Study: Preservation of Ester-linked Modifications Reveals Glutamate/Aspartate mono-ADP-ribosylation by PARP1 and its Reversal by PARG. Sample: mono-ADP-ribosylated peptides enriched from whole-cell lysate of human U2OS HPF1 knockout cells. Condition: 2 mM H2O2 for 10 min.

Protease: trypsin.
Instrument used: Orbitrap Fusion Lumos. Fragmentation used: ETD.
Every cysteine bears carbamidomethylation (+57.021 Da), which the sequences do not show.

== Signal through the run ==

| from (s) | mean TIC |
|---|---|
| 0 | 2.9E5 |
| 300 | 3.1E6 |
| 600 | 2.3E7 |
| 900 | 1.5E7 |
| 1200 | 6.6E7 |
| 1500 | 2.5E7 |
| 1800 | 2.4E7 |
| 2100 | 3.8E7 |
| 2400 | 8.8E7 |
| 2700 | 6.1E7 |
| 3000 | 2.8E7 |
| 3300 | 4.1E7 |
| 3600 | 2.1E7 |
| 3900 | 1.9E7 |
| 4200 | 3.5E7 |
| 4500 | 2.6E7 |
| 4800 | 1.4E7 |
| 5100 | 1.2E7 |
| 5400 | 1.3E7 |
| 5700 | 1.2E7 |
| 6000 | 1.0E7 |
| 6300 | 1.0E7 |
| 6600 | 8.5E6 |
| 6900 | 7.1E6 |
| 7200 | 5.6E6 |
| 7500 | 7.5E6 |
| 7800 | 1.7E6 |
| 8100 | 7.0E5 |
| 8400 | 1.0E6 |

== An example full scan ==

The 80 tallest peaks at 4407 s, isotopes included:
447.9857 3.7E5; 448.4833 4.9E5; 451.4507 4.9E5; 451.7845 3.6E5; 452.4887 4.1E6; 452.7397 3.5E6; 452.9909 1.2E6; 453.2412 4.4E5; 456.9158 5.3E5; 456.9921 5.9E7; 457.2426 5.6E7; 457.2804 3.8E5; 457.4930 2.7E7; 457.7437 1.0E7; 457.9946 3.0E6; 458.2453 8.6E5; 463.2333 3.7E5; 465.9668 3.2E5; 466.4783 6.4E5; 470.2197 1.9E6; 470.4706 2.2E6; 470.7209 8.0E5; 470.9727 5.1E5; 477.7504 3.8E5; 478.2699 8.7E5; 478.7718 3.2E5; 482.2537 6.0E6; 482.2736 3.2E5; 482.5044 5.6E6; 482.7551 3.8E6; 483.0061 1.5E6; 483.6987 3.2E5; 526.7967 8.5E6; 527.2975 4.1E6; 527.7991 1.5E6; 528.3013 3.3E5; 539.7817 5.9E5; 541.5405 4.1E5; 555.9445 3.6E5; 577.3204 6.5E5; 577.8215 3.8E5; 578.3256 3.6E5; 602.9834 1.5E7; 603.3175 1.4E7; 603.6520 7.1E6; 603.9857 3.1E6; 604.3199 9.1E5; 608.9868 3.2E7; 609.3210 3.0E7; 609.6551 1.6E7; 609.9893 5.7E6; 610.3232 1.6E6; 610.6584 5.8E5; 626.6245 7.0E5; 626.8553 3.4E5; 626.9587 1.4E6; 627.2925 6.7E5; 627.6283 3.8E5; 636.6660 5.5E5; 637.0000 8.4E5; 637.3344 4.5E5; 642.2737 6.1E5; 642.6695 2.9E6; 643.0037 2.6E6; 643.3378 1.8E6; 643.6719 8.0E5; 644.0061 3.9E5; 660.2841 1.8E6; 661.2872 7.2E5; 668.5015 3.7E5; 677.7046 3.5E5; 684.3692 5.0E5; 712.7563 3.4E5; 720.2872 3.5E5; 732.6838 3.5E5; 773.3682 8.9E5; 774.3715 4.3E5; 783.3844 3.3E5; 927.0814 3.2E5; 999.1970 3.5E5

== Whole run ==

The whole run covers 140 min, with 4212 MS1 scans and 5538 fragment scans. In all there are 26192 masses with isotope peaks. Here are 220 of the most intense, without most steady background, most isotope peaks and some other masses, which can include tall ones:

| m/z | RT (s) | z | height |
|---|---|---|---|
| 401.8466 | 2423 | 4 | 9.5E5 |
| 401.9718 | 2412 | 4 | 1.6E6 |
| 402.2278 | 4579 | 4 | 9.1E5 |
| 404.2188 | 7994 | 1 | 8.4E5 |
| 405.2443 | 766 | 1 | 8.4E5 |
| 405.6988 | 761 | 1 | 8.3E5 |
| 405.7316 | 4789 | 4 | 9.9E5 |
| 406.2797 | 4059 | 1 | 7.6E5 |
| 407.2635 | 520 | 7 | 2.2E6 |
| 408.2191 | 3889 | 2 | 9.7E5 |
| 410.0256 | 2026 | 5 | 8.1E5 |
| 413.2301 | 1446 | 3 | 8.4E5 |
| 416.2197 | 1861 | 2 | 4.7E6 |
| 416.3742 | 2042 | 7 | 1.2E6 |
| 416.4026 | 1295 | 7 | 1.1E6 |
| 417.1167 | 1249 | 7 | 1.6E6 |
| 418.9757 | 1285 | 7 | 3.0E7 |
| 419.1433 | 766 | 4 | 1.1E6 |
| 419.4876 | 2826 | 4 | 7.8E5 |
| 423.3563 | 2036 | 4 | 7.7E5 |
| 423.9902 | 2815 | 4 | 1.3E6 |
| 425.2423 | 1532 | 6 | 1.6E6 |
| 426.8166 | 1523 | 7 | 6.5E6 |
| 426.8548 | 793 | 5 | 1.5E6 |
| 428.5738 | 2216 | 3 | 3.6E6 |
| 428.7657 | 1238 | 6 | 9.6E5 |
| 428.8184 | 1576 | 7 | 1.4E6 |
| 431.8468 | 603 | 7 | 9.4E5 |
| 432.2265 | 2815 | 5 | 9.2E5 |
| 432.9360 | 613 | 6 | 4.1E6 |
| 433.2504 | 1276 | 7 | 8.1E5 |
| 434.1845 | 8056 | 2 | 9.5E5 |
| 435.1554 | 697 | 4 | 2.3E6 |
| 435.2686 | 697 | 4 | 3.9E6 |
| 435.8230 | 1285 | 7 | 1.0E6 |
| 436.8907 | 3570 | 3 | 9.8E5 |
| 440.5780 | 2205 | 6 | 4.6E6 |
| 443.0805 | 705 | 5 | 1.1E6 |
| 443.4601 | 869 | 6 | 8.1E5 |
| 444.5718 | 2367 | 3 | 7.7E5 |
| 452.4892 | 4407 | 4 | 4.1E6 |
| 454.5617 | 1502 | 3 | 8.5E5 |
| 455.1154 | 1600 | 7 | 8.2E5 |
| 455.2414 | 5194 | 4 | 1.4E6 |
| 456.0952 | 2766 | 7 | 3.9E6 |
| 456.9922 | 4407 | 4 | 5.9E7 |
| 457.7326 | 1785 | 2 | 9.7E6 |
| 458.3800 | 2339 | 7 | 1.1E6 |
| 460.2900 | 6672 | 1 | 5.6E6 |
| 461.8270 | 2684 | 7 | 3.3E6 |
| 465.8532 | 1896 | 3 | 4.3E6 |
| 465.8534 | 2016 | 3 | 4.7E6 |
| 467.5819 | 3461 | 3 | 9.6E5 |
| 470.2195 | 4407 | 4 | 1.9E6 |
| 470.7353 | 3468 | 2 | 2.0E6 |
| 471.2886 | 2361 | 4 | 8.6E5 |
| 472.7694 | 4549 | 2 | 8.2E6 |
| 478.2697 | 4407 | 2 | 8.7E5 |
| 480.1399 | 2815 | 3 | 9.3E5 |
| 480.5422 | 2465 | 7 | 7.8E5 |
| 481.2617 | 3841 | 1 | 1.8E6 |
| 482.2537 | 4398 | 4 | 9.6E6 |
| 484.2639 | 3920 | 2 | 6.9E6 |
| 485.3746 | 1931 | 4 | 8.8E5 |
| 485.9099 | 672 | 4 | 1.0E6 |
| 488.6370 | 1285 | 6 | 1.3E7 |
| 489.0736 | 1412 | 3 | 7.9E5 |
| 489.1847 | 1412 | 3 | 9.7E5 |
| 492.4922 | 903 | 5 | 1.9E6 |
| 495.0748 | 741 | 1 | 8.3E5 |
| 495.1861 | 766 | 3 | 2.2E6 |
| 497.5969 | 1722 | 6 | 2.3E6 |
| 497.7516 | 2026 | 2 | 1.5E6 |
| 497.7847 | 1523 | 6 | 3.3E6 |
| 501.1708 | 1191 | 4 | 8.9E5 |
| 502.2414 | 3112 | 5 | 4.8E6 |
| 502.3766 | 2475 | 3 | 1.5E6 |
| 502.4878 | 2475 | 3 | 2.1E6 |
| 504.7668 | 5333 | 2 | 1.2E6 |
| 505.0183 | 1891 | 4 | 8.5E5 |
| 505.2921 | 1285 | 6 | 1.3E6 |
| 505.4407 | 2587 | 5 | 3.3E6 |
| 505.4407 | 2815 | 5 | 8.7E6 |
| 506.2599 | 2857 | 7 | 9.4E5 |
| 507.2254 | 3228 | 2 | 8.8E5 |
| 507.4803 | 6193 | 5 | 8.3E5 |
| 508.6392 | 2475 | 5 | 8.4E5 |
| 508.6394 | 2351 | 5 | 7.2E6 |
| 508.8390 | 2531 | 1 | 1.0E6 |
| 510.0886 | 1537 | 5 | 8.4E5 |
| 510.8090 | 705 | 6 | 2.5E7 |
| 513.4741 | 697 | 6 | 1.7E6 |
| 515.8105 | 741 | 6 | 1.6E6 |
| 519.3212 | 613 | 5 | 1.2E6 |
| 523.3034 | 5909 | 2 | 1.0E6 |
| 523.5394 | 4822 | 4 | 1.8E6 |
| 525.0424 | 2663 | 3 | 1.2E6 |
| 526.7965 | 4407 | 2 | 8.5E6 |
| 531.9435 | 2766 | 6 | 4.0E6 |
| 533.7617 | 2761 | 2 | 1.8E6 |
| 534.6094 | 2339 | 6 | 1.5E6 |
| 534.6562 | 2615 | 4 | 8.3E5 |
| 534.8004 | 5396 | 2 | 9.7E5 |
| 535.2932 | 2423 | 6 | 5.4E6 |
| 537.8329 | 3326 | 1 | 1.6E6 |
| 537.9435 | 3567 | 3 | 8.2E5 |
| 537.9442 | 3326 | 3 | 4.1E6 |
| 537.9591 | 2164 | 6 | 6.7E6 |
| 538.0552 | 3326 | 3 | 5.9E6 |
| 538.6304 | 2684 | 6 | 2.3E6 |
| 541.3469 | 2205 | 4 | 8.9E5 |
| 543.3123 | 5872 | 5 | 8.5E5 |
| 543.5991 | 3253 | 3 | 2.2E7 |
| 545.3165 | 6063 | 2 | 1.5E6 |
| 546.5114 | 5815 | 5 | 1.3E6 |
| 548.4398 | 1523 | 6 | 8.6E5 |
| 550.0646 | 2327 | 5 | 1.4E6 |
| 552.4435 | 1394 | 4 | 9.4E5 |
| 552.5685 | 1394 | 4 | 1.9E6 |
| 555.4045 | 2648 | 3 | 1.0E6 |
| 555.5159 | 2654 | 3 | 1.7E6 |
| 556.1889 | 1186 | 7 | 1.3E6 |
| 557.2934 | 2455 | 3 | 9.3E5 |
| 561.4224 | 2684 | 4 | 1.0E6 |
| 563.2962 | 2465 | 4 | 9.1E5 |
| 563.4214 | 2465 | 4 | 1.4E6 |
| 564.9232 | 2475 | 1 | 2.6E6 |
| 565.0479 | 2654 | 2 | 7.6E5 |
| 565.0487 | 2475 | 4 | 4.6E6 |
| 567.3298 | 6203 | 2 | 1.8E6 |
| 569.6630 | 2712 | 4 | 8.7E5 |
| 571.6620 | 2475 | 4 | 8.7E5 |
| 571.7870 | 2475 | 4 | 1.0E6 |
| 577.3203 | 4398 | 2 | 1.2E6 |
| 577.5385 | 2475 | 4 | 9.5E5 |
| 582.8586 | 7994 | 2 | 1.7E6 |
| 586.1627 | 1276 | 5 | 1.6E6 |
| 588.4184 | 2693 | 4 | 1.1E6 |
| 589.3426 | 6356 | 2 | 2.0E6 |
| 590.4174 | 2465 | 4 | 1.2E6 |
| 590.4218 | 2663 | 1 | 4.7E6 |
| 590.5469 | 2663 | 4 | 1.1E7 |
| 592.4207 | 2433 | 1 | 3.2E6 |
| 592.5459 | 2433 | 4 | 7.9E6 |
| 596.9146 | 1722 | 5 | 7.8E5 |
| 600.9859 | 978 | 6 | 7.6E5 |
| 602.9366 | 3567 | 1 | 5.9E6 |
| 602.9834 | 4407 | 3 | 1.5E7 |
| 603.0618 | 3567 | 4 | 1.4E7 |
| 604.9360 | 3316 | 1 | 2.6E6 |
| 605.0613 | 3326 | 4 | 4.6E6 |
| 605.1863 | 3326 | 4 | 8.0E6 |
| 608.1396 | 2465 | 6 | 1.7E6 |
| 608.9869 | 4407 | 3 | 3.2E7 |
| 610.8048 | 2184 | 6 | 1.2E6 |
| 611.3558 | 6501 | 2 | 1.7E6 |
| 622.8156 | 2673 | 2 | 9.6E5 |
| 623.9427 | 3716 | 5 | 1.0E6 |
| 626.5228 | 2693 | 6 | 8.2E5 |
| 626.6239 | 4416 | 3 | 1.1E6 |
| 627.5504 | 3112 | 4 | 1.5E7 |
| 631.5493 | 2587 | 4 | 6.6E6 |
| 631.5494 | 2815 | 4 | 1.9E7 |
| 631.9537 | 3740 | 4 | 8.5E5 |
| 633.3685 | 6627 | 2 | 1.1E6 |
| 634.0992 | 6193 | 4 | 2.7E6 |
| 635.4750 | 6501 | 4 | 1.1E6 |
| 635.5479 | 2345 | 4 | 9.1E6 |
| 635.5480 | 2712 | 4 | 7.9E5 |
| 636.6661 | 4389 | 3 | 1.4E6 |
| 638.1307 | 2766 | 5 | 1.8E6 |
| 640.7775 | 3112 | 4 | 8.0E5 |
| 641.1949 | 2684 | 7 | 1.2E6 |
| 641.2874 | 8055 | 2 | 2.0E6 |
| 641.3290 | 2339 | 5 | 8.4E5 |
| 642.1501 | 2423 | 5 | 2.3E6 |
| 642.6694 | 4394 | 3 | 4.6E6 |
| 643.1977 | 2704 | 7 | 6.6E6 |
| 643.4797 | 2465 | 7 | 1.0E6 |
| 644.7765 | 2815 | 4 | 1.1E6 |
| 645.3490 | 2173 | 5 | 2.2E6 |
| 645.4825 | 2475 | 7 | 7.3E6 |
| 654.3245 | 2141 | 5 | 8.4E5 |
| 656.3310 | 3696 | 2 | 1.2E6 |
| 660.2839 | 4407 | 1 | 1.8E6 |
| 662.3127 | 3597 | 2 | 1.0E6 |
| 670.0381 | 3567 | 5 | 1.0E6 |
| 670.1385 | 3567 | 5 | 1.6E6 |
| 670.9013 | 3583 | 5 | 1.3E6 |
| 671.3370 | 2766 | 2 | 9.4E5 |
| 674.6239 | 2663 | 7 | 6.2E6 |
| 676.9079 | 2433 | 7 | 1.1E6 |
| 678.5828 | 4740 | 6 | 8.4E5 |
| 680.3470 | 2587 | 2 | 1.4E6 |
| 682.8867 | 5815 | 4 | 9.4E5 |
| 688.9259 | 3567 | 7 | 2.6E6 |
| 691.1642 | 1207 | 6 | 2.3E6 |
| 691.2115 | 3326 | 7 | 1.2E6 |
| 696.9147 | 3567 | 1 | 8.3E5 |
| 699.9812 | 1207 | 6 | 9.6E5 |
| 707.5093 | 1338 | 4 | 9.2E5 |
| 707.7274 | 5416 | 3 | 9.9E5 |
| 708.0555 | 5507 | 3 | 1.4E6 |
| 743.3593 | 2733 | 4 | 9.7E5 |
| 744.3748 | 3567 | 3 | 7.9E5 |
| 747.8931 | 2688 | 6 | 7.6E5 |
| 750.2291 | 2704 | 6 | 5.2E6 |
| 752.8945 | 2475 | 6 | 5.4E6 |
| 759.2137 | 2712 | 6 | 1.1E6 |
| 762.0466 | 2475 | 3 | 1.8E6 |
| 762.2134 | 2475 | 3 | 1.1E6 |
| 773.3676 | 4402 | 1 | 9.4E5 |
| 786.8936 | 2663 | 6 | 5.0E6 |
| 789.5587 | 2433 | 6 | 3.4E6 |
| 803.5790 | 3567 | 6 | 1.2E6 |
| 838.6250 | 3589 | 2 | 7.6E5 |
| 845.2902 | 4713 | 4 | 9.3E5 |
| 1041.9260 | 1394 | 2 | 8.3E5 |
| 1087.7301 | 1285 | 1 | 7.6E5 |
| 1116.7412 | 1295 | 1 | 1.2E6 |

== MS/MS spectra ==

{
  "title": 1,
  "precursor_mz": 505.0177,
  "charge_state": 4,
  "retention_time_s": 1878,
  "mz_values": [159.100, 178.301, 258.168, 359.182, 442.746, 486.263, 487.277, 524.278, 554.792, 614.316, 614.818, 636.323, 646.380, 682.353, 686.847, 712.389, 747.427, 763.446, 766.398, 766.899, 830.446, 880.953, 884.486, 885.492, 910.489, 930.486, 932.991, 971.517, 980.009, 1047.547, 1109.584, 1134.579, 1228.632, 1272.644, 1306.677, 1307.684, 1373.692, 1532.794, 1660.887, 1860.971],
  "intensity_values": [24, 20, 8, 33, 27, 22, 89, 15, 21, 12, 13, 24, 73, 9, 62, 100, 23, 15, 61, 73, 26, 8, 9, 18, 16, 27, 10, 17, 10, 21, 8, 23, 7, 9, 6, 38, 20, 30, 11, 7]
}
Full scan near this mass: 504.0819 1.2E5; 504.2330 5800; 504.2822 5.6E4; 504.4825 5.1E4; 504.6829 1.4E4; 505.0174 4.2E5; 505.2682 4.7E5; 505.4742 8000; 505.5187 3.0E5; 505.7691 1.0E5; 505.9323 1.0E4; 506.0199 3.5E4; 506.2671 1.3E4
Putative IDs:
#1 HFGKAPGTPHSHTKPYVR (prob. 0.99)
Ion assignments: c7 712.39, c4 487.28, z14²⁺ 13C 766.90, z5 646.38, c13²⁺ 686.85, z14²⁺ 766.40, z11+H 1307.68, c3 359.18, z14+H 1532.79, c17²⁺ 930.49, z7²⁺ 442.75, z15²⁺ 830.45, c12²⁺ 636.32, z1 159.10, c11 1134.58, z6 747.43, z8²⁺ 486.26, c10 1047.55, z9²⁺ 554.79, z7+H 885.49, z8 971.52, c9 910.49, y6 763.45, c10²⁺ 524.28, z15+H 1660.89, z12²⁺ 682.35, z7 884.49, z9+H 1109.58, z2 258.17, c16²⁺ 880.95, z11 1306.68

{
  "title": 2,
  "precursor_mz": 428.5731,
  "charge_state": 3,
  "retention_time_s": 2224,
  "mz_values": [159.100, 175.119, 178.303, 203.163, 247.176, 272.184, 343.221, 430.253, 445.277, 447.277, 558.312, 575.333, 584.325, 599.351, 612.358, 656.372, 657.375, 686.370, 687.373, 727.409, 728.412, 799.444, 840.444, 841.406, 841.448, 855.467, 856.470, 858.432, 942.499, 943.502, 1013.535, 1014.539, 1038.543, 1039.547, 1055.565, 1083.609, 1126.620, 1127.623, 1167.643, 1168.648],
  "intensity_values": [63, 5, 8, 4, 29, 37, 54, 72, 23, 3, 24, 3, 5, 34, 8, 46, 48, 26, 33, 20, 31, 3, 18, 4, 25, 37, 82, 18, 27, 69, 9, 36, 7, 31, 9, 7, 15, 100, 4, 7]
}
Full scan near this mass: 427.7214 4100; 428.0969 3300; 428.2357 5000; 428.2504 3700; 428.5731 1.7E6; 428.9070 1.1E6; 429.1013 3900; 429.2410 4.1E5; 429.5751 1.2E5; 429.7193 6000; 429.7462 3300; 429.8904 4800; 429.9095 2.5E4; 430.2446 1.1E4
Putative IDs:
#1 TKTPGPGAQSALR (prob. 0.99)
Ion assignments: z4 430.25, z1 159.10, z3 343.22, c7 656.37, c9 855.47, z2 272.18, c6 599.35, z7+H 687.37, z11+H 1039.55, c2 247.18, c10 942.50, z7 686.37, z9+H 841.45, z5 558.31, c4 445.28, c8 727.41, z9 840.44, c12 1126.62, c11 1013.54, z11 1038.54, y1 175.12, z12+H 1167.64, y8 799.44

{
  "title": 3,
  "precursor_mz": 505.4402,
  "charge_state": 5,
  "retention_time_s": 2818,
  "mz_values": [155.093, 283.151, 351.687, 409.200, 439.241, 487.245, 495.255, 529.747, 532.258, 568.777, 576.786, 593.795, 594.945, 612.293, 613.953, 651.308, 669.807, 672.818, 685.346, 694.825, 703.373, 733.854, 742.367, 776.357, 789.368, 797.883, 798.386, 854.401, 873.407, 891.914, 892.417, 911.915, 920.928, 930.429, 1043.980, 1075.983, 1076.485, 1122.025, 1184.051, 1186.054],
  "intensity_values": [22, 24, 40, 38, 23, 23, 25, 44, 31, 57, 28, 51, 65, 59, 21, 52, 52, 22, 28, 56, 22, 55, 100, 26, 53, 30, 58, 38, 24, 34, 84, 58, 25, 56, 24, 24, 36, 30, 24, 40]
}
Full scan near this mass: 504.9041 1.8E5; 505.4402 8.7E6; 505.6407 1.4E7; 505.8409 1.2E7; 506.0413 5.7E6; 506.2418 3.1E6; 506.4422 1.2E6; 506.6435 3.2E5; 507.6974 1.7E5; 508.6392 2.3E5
Putative IDs:
#1 HQGVM[Oxidation]VGMGQKDSYVGDEAQSKR (prob. 0.99)
Ion assignments: c7 742.37, z16³⁺ 594.95, z11²⁺ 612.29, z14²⁺ 13C 798.39, c17²⁺ 911.92, z10²⁺ 568.78, c13²⁺ 694.83, c9 930.43, z13²⁺ 733.85, c22³⁺ 789.37, z12²⁺ 669.81, c12²⁺ 651.31, c11²⁺ 593.80, c10²⁺ 529.75, z6²⁺ 351.69, z7²⁺ 409.20, c16²⁺ 854.40, c20²⁺ 13C 1076.49, z16²⁺ 891.91, z14³⁺ 532.26, z14²⁺ 797.88, c6 685.35, c14²⁺ 776.36, c2 283.15, c20²⁺ 1075.98, c8 873.41, c4 439.24, z9²⁺ 487.25, z6+H 703.37, c1 155.09, z17³⁺ 613.95

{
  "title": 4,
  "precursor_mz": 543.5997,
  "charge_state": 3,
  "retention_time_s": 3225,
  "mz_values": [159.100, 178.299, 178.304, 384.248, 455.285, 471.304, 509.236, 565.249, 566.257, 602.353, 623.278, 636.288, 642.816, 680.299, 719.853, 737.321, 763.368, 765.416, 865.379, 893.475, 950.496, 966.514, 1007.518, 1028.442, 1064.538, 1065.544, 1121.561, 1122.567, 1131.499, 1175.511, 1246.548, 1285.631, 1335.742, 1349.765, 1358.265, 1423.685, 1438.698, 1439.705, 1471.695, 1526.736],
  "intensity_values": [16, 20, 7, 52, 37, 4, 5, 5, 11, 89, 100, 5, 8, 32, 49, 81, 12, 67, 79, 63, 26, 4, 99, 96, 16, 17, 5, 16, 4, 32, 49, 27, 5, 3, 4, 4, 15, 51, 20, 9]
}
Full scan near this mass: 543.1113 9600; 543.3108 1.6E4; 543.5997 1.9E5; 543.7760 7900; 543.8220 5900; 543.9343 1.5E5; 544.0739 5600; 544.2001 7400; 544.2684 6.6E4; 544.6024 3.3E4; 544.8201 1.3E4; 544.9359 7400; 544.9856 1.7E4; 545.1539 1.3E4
Putative IDs:
#1 SSGPYGGGGQYFAKPR (prob. 0.99)
Ion assignments: c7 623.28, z9 1007.52, c11 1028.44, z5 602.35, c9 737.32, c10 865.38, z6 765.42, z7 893.48, z3 384.25, z14+H 1439.71, z14²⁺ 719.85, c13 1246.55, z4 455.29, c8 680.30, c12 1175.51, z12+H 1285.63, z8 950.50, c15 1471.70, z10+H 1065.54, z11+H 1122.57, z10 1064.54, z1 159.10, z14 1438.70, z15²⁺ 763.37, c6 566.26, z15+H 1526.74, z12²⁺ 642.82, z11 1121.56, c5 509.24, c6-H 565.25, y8 966.51, y4 471.30

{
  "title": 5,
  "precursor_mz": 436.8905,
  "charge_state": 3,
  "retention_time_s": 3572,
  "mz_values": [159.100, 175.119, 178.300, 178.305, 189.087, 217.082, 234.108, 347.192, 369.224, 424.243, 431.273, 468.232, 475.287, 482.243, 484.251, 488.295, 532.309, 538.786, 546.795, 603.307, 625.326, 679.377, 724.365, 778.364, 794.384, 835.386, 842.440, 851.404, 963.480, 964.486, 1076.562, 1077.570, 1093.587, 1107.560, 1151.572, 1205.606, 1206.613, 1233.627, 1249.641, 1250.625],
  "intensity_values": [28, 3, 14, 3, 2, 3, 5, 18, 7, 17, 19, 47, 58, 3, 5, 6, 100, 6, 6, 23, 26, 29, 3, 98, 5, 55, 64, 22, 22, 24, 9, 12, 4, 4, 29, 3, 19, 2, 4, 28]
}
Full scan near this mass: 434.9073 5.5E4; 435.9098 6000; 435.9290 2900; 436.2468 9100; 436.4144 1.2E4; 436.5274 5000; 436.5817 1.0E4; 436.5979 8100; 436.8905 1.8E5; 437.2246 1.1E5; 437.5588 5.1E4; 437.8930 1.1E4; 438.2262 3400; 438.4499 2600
Putative IDs:
#1 SEIKGFYDPPR (prob. 0.99)
Ion assignments: c5 532.31, z6 778.36, c7 842.44, c4 475.29, z7 835.39, z4 468.23, c6 679.38, c10 1151.57, z1 159.10, z8+H 964.49, z10²⁺ 603.31, y7 851.40, z8 963.48, z10+H 1206.61, c3 347.19, z9+H 1077.57, z9 1076.56, y3 369.22, z9²⁺ 538.79, y6 794.38, y4 484.25, c2 234.11, z8²⁺ 482.24, z10 1205.61, y1 175.12

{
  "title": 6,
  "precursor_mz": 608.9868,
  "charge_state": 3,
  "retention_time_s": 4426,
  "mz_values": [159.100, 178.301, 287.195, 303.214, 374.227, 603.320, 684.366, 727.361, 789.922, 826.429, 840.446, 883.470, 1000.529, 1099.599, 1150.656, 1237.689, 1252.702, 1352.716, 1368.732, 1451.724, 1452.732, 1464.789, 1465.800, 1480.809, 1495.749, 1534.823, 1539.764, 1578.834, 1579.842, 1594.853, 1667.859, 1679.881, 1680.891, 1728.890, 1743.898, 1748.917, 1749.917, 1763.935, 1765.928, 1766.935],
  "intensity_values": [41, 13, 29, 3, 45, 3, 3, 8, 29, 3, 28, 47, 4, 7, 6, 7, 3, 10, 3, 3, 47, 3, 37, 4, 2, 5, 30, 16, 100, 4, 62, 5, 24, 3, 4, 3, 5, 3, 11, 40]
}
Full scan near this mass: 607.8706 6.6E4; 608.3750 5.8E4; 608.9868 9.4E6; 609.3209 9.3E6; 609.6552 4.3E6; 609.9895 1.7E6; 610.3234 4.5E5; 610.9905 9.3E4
Putative IDs:
#1 ETNLDSLPLVDTHSKR (prob. 0.99)
Ion assignments: z14+H 1579.84, c15 1667.86, c13 1452.73, z3 374.23, z1 159.10, z13+H 1465.80, c14 1539.76, z2 287.20, z14²⁺ 789.92, z15²⁺ 840.45, z15+H 1680.89, z14 1578.83, z12+H 1352.72, z6 727.36, z11+H 1237.69, c10 1099.60, z10+H 1150.66, z15 1679.88, y14 1594.85, y13 1480.81, c9 1000.53, y11 1252.70, y2 303.21, z13 1464.79, c13-H 1451.72, z7 826.43

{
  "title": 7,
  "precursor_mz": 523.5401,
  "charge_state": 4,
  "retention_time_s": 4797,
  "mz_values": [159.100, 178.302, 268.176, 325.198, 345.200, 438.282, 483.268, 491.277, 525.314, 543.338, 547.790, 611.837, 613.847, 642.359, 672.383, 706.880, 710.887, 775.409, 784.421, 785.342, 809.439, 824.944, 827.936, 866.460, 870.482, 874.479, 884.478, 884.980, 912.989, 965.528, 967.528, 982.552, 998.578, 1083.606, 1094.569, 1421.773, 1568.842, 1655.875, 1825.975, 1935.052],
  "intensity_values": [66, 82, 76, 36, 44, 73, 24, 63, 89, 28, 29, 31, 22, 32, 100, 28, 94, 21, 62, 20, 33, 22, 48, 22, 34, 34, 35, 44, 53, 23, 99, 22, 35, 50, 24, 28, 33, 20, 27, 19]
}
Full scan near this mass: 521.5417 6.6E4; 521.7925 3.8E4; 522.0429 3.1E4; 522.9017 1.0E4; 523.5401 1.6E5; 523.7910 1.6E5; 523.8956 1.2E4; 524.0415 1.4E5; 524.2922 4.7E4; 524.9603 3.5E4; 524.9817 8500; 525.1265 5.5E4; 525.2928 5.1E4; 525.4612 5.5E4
Putative IDs:
#1 HIGISFTPKEVGEHVVSVR (prob. 0.99)
Ion assignments: c6 672.38, c18²⁺ 967.53, z13²⁺ 710.89, c5 525.31, c2 268.18, c4 438.28, z1 159.10, z14²⁺ 784.42, z17²⁺ 912.99, z15²⁺ 827.94, z16²⁺ 13C 884.98, z3 345.20, c3 325.20, c9 998.58, z16²⁺ 884.48, c16²⁺ 874.48, c8 870.48, z7 809.44, z14+H 1568.84, c12²⁺ 642.36, z11²⁺ 611.84, z10²⁺ 547.79, z5 543.34, c13²⁺ 706.88, z13+H 1421.77, z17+H 1825.98, z10 1094.57, z9²⁺ 483.27, z9 965.53, z8 866.46, c15²⁺ 824.94, c11²⁺ 613.85, c14²⁺ 775.41, z15+H 1655.88

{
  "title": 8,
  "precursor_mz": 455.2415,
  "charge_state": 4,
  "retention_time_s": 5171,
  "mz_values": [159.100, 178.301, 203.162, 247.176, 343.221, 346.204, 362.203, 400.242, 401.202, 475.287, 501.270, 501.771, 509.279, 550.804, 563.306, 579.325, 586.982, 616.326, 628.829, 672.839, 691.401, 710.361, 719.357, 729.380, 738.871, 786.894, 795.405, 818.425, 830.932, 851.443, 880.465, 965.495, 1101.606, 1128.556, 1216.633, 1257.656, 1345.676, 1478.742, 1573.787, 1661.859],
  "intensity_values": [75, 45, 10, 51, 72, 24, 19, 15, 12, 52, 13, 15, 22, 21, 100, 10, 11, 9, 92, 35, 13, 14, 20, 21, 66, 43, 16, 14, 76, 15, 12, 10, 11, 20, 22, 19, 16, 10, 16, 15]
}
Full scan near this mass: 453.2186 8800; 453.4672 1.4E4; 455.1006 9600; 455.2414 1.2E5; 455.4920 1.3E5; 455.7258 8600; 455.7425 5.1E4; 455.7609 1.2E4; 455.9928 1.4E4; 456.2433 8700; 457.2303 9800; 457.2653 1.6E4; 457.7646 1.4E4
Putative IDs:
#1 TKDIEDVFYKYGAIR (prob. 0.99)
Ion assignments: z5 563.31, c10²⁺ 628.83, c14²⁺ 830.93, z1 159.10, z3 343.22, c12²⁺ 738.87, c4 475.29, c2 247.18, z13²⁺ 786.89, z11²⁺ 672.84, z6²⁺ 346.20, z10+H 1216.63, z12²⁺ 729.38, z9²⁺ 550.80, c6 719.36, c9 1128.56, c3 362.20, z11+H 1345.68, z13+H 1573.79, z8²⁺ 13C 501.77, z4 400.24, c7 818.43, c11²⁺ 710.36, z6 691.40, z8²⁺ 501.27, z9+H 1101.61, c8 965.50, y5 579.33

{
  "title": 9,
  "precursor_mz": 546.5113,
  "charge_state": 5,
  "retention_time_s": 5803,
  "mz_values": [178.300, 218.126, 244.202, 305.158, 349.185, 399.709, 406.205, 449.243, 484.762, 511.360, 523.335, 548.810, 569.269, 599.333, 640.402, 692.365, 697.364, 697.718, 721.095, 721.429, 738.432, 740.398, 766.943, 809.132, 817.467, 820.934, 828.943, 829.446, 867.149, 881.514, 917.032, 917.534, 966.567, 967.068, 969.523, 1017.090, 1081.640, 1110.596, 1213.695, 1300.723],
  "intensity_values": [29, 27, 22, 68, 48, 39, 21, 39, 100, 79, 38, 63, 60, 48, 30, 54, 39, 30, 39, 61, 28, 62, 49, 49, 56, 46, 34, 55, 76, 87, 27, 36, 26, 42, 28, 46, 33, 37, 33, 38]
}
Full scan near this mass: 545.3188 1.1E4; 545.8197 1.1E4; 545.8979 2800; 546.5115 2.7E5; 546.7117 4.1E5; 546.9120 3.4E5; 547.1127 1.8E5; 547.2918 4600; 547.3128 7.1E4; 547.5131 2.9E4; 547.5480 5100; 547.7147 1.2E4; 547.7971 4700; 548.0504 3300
Putative IDs:
#1 LLLPGELAKHAVSEGTKAVTKYTSSK (prob. 0.99)
Ion assignments: z9²⁺ 484.76, c17²⁺ 881.51, c5 511.36, c25³⁺ 867.15, z3 305.16, z10²⁺ 548.81, z21³⁺ 740.40, c21³⁺ 13C 721.43, z5 569.27, c16²⁺ 817.47, z24³⁺ 829.45, z13²⁺ 692.37, c15²⁺ 766.94, c23³⁺ 809.13, z11²⁺ 599.33, z6²⁺ 349.19, z16²⁺ 820.93, c20²⁺ 1017.09, c19²⁺ 13C 967.07, z7²⁺ 399.71, c21³⁺ 721.10, z8²⁺ 449.24, z6 697.36, c18²⁺ 13C 917.53, c6 640.40, z9+H 969.52, c14²⁺ 738.43, z2 218.13, c18²⁺ 917.03, c19²⁺ 966.57, c2 244.20, z4 406.21

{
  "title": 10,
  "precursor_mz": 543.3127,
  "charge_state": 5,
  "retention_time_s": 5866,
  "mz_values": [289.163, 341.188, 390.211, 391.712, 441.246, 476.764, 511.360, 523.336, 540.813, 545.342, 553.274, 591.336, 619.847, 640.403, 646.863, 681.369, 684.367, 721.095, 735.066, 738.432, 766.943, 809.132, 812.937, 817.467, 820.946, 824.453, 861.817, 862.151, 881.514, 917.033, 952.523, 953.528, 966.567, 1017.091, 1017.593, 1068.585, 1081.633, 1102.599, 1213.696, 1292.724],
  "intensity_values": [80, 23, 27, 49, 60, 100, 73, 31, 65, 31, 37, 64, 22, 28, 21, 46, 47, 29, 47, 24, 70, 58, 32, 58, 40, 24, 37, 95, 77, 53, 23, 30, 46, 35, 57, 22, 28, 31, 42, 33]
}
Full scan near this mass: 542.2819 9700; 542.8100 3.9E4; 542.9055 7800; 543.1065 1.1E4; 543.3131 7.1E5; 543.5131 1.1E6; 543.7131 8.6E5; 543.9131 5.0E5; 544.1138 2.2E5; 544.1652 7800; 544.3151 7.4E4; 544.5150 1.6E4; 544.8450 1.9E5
Putative IDs:
#1 LLLPGELAKHAVSEGTKAVTKYTSAK (prob. 0.99)
Ion assignments: z9²⁺ 476.76, c25³⁺ 13C 862.15, z3 289.16, c17²⁺ 881.51, c5 511.36, c15²⁺ 766.94, z10²⁺ 540.81, z11²⁺ 591.34, z8²⁺ 441.25, c16²⁺ 817.47, c23³⁺ 809.13, c20²⁺ 13C 1017.59, c18²⁺ 917.03, z7²⁺ 391.71, z21³⁺ 735.07, z13²⁺ 684.37, z6 681.37, c19²⁺ 966.57, z5 553.27, c25³⁺ 861.82, c20²⁺ 1017.09, z16²⁺ 812.94, c10²⁺ 545.34, z9+H 953.53, c21³⁺ 721.10, c6 640.40, z4 390.21, c14²⁺ 738.43, z9 952.52, z6²⁺ 341.19, z12²⁺ 619.85

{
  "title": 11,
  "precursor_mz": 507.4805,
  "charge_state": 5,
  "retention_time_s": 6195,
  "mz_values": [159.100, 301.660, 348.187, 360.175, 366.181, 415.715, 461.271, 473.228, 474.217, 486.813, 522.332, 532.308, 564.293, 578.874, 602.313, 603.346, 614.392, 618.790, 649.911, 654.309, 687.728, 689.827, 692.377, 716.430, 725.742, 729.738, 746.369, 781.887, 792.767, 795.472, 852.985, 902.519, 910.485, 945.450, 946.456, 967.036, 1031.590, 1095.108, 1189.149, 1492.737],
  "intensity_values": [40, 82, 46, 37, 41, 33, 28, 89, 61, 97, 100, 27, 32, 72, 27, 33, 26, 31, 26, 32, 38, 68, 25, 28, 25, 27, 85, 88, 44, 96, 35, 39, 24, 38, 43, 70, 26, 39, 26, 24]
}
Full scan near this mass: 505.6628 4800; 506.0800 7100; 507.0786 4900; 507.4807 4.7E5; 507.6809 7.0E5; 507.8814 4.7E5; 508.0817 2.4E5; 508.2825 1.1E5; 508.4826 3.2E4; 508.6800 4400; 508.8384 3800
Putative IDs:
#1 SGVSLAALKKALAAAGYDVEKNNSR (prob. 0.99)
Ion assignments: c11²⁺ 522.33, c10²⁺ 486.81, c17²⁺ 795.47, z8²⁺ 473.23, z15²⁺ 781.89, z14²⁺ 746.37, z5²⁺ 301.66, c12²⁺ 578.87, c20²⁺ 967.04, z13²⁺ 689.83, z4 474.22, c4 348.19, c24³⁺ 792.77, z8+H 946.46, z6²⁺ 366.18, z1 159.10, c19²⁺ 902.52, z8 945.45, c21³⁺ 687.73, z3 360.18, c18²⁺ 852.99, c7 603.35, z7²⁺ 415.72, z12²⁺ 654.31, z16³⁺ 564.29, z11²⁺ 618.79, c8 716.43, c5 461.27, z21³⁺ 729.74, z5 602.31, c6 532.31, c13²⁺ 614.39, c14²⁺ 649.91, c22³⁺ 725.74, z14+H 1492.74

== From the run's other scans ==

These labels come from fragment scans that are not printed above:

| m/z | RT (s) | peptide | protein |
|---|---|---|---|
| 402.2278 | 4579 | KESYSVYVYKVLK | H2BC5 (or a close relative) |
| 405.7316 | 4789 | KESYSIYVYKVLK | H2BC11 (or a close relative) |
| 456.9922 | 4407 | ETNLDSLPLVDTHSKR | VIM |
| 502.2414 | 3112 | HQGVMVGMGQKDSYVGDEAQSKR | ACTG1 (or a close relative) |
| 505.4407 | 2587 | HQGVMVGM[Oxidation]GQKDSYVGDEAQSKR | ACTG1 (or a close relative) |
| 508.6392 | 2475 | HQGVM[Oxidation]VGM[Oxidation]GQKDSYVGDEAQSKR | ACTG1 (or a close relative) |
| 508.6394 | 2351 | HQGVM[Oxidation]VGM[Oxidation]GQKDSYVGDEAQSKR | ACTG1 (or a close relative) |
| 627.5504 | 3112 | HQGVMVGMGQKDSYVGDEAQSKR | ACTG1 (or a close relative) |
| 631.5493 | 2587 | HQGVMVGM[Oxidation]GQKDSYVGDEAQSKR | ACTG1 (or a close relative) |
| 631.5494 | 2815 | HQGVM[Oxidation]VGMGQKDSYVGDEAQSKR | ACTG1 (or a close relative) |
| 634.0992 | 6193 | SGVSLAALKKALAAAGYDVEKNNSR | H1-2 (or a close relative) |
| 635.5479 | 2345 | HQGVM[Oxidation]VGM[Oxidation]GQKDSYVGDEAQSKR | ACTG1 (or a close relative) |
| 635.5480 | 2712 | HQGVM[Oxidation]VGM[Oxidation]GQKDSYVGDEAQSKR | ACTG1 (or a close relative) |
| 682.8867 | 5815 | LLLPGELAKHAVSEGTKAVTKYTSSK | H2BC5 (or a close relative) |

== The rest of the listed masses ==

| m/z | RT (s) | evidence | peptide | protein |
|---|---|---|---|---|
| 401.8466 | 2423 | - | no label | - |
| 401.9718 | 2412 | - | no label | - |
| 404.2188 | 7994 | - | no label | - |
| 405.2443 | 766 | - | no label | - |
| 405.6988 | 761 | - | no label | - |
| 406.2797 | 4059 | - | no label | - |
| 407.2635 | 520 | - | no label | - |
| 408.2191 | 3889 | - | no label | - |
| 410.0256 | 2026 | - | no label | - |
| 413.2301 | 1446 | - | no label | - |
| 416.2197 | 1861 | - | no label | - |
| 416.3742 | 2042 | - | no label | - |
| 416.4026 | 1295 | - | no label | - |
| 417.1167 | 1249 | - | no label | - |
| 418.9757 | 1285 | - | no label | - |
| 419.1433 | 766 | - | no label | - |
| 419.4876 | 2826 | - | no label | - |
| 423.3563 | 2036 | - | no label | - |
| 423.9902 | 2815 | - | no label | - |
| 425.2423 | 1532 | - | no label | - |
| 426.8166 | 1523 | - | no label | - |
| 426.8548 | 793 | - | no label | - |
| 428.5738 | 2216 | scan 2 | TKTPGPGAQSALR | RPS14 |
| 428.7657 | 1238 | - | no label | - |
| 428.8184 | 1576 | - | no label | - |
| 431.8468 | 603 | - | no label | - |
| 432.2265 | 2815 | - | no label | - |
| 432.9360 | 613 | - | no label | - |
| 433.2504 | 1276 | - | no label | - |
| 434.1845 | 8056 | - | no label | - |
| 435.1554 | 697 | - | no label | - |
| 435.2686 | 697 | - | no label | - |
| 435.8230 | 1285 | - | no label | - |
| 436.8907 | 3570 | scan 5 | SEIKGFYDPPR | HNRNPH3 |
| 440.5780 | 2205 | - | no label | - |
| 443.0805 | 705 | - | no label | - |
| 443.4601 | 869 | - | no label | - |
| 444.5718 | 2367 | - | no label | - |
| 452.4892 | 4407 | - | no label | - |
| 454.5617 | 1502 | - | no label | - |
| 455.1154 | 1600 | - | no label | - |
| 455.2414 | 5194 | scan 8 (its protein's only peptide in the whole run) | TKDIEDVFYKYGAIR | SRSF1 (rests on one peptide) |
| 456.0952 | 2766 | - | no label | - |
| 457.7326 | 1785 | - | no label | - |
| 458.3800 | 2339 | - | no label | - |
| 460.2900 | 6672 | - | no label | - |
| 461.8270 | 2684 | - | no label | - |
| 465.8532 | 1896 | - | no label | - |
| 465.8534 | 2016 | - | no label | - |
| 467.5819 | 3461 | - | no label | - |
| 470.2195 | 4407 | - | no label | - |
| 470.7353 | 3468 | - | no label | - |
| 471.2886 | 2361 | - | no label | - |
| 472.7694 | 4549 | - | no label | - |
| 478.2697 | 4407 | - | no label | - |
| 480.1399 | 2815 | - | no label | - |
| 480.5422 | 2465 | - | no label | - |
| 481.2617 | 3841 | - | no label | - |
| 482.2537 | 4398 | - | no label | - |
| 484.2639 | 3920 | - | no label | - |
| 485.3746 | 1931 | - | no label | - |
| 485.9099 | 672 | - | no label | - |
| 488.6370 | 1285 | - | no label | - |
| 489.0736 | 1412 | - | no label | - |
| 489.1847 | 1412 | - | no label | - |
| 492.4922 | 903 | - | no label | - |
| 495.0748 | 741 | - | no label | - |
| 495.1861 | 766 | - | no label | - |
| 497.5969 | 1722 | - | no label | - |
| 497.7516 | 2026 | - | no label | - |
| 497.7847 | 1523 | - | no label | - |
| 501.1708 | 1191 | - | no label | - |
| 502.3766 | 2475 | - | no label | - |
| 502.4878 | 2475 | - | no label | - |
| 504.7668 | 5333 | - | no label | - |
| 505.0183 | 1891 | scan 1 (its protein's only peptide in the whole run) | HFGKAPGTPHSHTKPYVR | RPL18 (rests on one peptide) |
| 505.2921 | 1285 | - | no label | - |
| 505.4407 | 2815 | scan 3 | HQGVM[Oxidation]VGMGQKDSYVGDEAQSKR | ACTG1 (or a close relative) |
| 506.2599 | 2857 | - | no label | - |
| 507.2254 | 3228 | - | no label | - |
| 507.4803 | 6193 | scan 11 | SGVSLAALKKALAAAGYDVEKNNSR | H1-2 (or a close relative) |
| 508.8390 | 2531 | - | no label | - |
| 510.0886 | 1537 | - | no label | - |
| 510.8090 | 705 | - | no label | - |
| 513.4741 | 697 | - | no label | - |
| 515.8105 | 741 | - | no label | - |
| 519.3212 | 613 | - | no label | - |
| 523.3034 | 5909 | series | probably a PEG-type polymer or detergent, in a series with steps of C2H4O | - |
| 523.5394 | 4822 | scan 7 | HIGISFTPKEVGEHVVSVR | FLNC |
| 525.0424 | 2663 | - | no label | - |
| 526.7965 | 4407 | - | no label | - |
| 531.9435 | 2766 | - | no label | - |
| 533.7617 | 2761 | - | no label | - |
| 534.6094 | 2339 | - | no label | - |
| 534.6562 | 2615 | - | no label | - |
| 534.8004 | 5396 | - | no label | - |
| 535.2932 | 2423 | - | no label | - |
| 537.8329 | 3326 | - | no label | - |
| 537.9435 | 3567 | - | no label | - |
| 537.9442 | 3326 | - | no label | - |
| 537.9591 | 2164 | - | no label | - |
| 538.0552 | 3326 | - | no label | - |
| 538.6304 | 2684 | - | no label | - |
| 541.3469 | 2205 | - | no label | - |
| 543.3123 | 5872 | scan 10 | LLLPGELAKHAVSEGTKAVTKYTSAK | H2BC11 (or a close relative) |
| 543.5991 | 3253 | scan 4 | SSGPYGGGGQYFAKPR | HNRNPA1 |
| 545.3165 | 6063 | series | probably a PEG-type polymer or detergent, in a series with steps of C2H4O | - |
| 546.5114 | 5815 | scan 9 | LLLPGELAKHAVSEGTKAVTKYTSSK | H2BC5 (or a close relative) |
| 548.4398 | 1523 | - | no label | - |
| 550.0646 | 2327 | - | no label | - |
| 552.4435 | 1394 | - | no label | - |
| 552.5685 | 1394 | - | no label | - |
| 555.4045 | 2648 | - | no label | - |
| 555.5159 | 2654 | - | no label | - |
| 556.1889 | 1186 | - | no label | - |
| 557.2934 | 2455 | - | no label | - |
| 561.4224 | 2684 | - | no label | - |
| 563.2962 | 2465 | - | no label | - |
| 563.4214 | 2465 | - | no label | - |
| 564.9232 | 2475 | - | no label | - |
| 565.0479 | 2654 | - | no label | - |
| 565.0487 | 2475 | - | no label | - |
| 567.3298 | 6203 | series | probably a PEG-type polymer or detergent, in a series with steps of C2H4O | - |
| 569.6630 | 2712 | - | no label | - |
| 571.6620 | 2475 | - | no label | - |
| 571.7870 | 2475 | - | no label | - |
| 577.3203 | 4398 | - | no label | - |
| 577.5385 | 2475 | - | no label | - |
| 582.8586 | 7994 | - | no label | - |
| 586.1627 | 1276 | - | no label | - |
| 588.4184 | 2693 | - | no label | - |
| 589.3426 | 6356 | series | probably a PEG-type polymer or detergent, in a series with steps of C2H4O | - |
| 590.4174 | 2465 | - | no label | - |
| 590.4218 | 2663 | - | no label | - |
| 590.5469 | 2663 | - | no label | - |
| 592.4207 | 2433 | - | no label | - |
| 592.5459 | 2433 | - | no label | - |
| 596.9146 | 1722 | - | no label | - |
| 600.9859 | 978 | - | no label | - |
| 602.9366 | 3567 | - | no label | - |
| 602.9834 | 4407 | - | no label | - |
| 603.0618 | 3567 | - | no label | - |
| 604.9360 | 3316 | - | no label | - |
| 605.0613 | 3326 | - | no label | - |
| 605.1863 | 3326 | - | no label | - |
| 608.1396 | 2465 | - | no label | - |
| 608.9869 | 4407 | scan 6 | ETNLDSLPLVDTHSKR | VIM |
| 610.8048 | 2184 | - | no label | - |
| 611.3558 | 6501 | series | probably a PEG-type polymer or detergent, in a series with steps of C2H4O | - |
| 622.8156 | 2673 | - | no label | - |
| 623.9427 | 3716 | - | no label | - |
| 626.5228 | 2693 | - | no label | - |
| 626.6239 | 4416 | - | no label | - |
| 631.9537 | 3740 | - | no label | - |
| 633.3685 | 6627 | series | probably a PEG-type polymer or detergent, in a series with steps of C2H4O | - |
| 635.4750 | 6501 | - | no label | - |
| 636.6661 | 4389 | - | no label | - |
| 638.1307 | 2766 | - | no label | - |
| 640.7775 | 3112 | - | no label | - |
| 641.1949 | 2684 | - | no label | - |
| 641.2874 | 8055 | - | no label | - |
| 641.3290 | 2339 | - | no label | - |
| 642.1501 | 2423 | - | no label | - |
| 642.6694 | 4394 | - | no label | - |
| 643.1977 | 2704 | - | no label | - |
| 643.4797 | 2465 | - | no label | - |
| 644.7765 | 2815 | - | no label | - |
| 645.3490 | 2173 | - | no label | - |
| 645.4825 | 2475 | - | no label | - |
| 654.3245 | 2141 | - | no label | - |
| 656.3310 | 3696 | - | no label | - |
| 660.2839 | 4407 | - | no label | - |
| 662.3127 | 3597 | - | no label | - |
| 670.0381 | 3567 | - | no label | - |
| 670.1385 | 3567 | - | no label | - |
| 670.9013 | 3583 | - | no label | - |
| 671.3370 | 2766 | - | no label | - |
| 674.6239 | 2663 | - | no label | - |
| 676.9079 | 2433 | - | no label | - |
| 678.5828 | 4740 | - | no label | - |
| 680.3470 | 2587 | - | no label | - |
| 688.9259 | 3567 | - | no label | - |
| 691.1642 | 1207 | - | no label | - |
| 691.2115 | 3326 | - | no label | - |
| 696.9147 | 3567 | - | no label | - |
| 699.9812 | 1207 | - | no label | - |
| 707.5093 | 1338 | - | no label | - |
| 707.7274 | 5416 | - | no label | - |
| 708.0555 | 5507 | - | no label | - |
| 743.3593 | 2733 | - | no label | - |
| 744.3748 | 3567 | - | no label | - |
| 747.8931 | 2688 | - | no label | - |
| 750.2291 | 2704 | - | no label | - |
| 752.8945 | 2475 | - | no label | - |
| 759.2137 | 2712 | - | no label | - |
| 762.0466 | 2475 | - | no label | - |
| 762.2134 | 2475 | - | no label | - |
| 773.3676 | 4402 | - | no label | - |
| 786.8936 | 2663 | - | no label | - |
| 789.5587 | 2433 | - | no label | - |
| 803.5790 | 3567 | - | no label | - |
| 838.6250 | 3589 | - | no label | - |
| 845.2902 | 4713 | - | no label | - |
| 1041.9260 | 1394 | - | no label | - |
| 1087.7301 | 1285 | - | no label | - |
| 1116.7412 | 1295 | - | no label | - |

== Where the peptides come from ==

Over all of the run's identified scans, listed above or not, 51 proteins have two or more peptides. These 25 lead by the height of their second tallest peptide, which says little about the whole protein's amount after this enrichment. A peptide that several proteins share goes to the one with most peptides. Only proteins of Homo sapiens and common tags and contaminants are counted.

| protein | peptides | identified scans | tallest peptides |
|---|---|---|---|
| Histone H2B type 1-D (H2BC5, P58876) (or a close relative) | 4 | 29 | 1.3E6 9.1E5 1.2E5 |
| Histone H2B type 1-J (H2BC11, P06899) (or a close relative) | 3 | 26 | 9.9E5 8.5E5 8.0E4 |
| Histone H1.2 (H1-2, P16403) (or a close relative) | 3 | 35 | 2.7E6 7.6E5 7.8E4 |
| Actin, cytoplasmic 2 (ACTG1, P63261) (or a close relative) | 3 | 134 | 1.9E7 6.0E5 3.4E5 |
| Vimentin (VIM, P08670) | 8 | 50 | 5.9E7 5.8E5 5.2E5 |
| Plectin (PLEC, Q15149) | 11 | 20 | 4.4E5 4.2E5 3.4E5 |
| RNA-binding motif protein, X chromosome (RBMX, P38159) | 5 | 31 | 4.4E5 3.8E5 2.6E5 |
| Heterogeneous nuclear ribonucleoprotein U (HNRNPU, Q00839) | 3 | 7 | 5.2E5 3.5E5 3.2E5 |
| Histone H1.0 (H1-0, P07305) | 2 | 7 | 3.6E5 2.7E5 |
| Filamin-A (FLNA, P21333) | 7 | 14 | 2.6E5 2.3E5 1.2E5 |
| Nuclear mitotic apparatus protein 1 (NUMA1, Q14980) | 2 | 2 | 3.6E5 2.2E5 |
| Histone H3.3 (H3-3A, P84243) (or a close relative) | 2 | 12 | 5.6E5 2.1E5 |
| Small ribosomal subunit protein uS17 (RPS11, P62280) | 2 | 5 | 3.5E5 1.9E5 |
| Heat shock cognate 71 kDa protein (HSPA8, P11142) | 3 | 10 | 3.3E5 1.8E5 5.6E4 |
| Non-POU domain-containing octamer-binding protein (NONO, Q15233) | 3 | 4 | 3.4E5 1.8E5 8.4E4 |
| Small ribosomal subunit protein uS10 (RPS20, P60866) | 2 | 5 | 2.0E5 1.4E5 |
| Nucleophosmin (NPM1, P06748) | 2 | 3 | 2.5E5 1.4E5 |
| Large ribosomal subunit protein eL33 (RPL35A, P18077) | 2 | 3 | 8.0E5 1.2E5 |
| Large ribosomal subunit protein eL15 (RPL15, P61313) | 2 | 2 | 1.9E5 1.2E5 |
| Heterogeneous nuclear ribonucleoproteins A2/B1 (HNRNPA2B1, P22626) | 4 | 20 | 5.3E5 1.1E5 1.0E5 |
| Filamin-C (FLNC, Q14315) | 2 | 14 | 1.8E6 1.1E5 |
| Peptidyl-prolyl cis-trans isomerase A (PPIA, P62937) | 2 | 11 | 2.6E5 1.1E5 |
| Tropomyosin beta chain (TPM2, P07951) (or a close relative) | 2 | 8 | 3.6E5 1.1E5 |
| Pyruvate kinase PKM (PKM, P14618) | 2 | 15 | 1.0E5 1.0E5 |
| Heterogeneous nuclear ribonucleoprotein A1 (HNRNPA1, P09651) | 4 | 15 | 2.2E7 9.6E4 8.5E4 |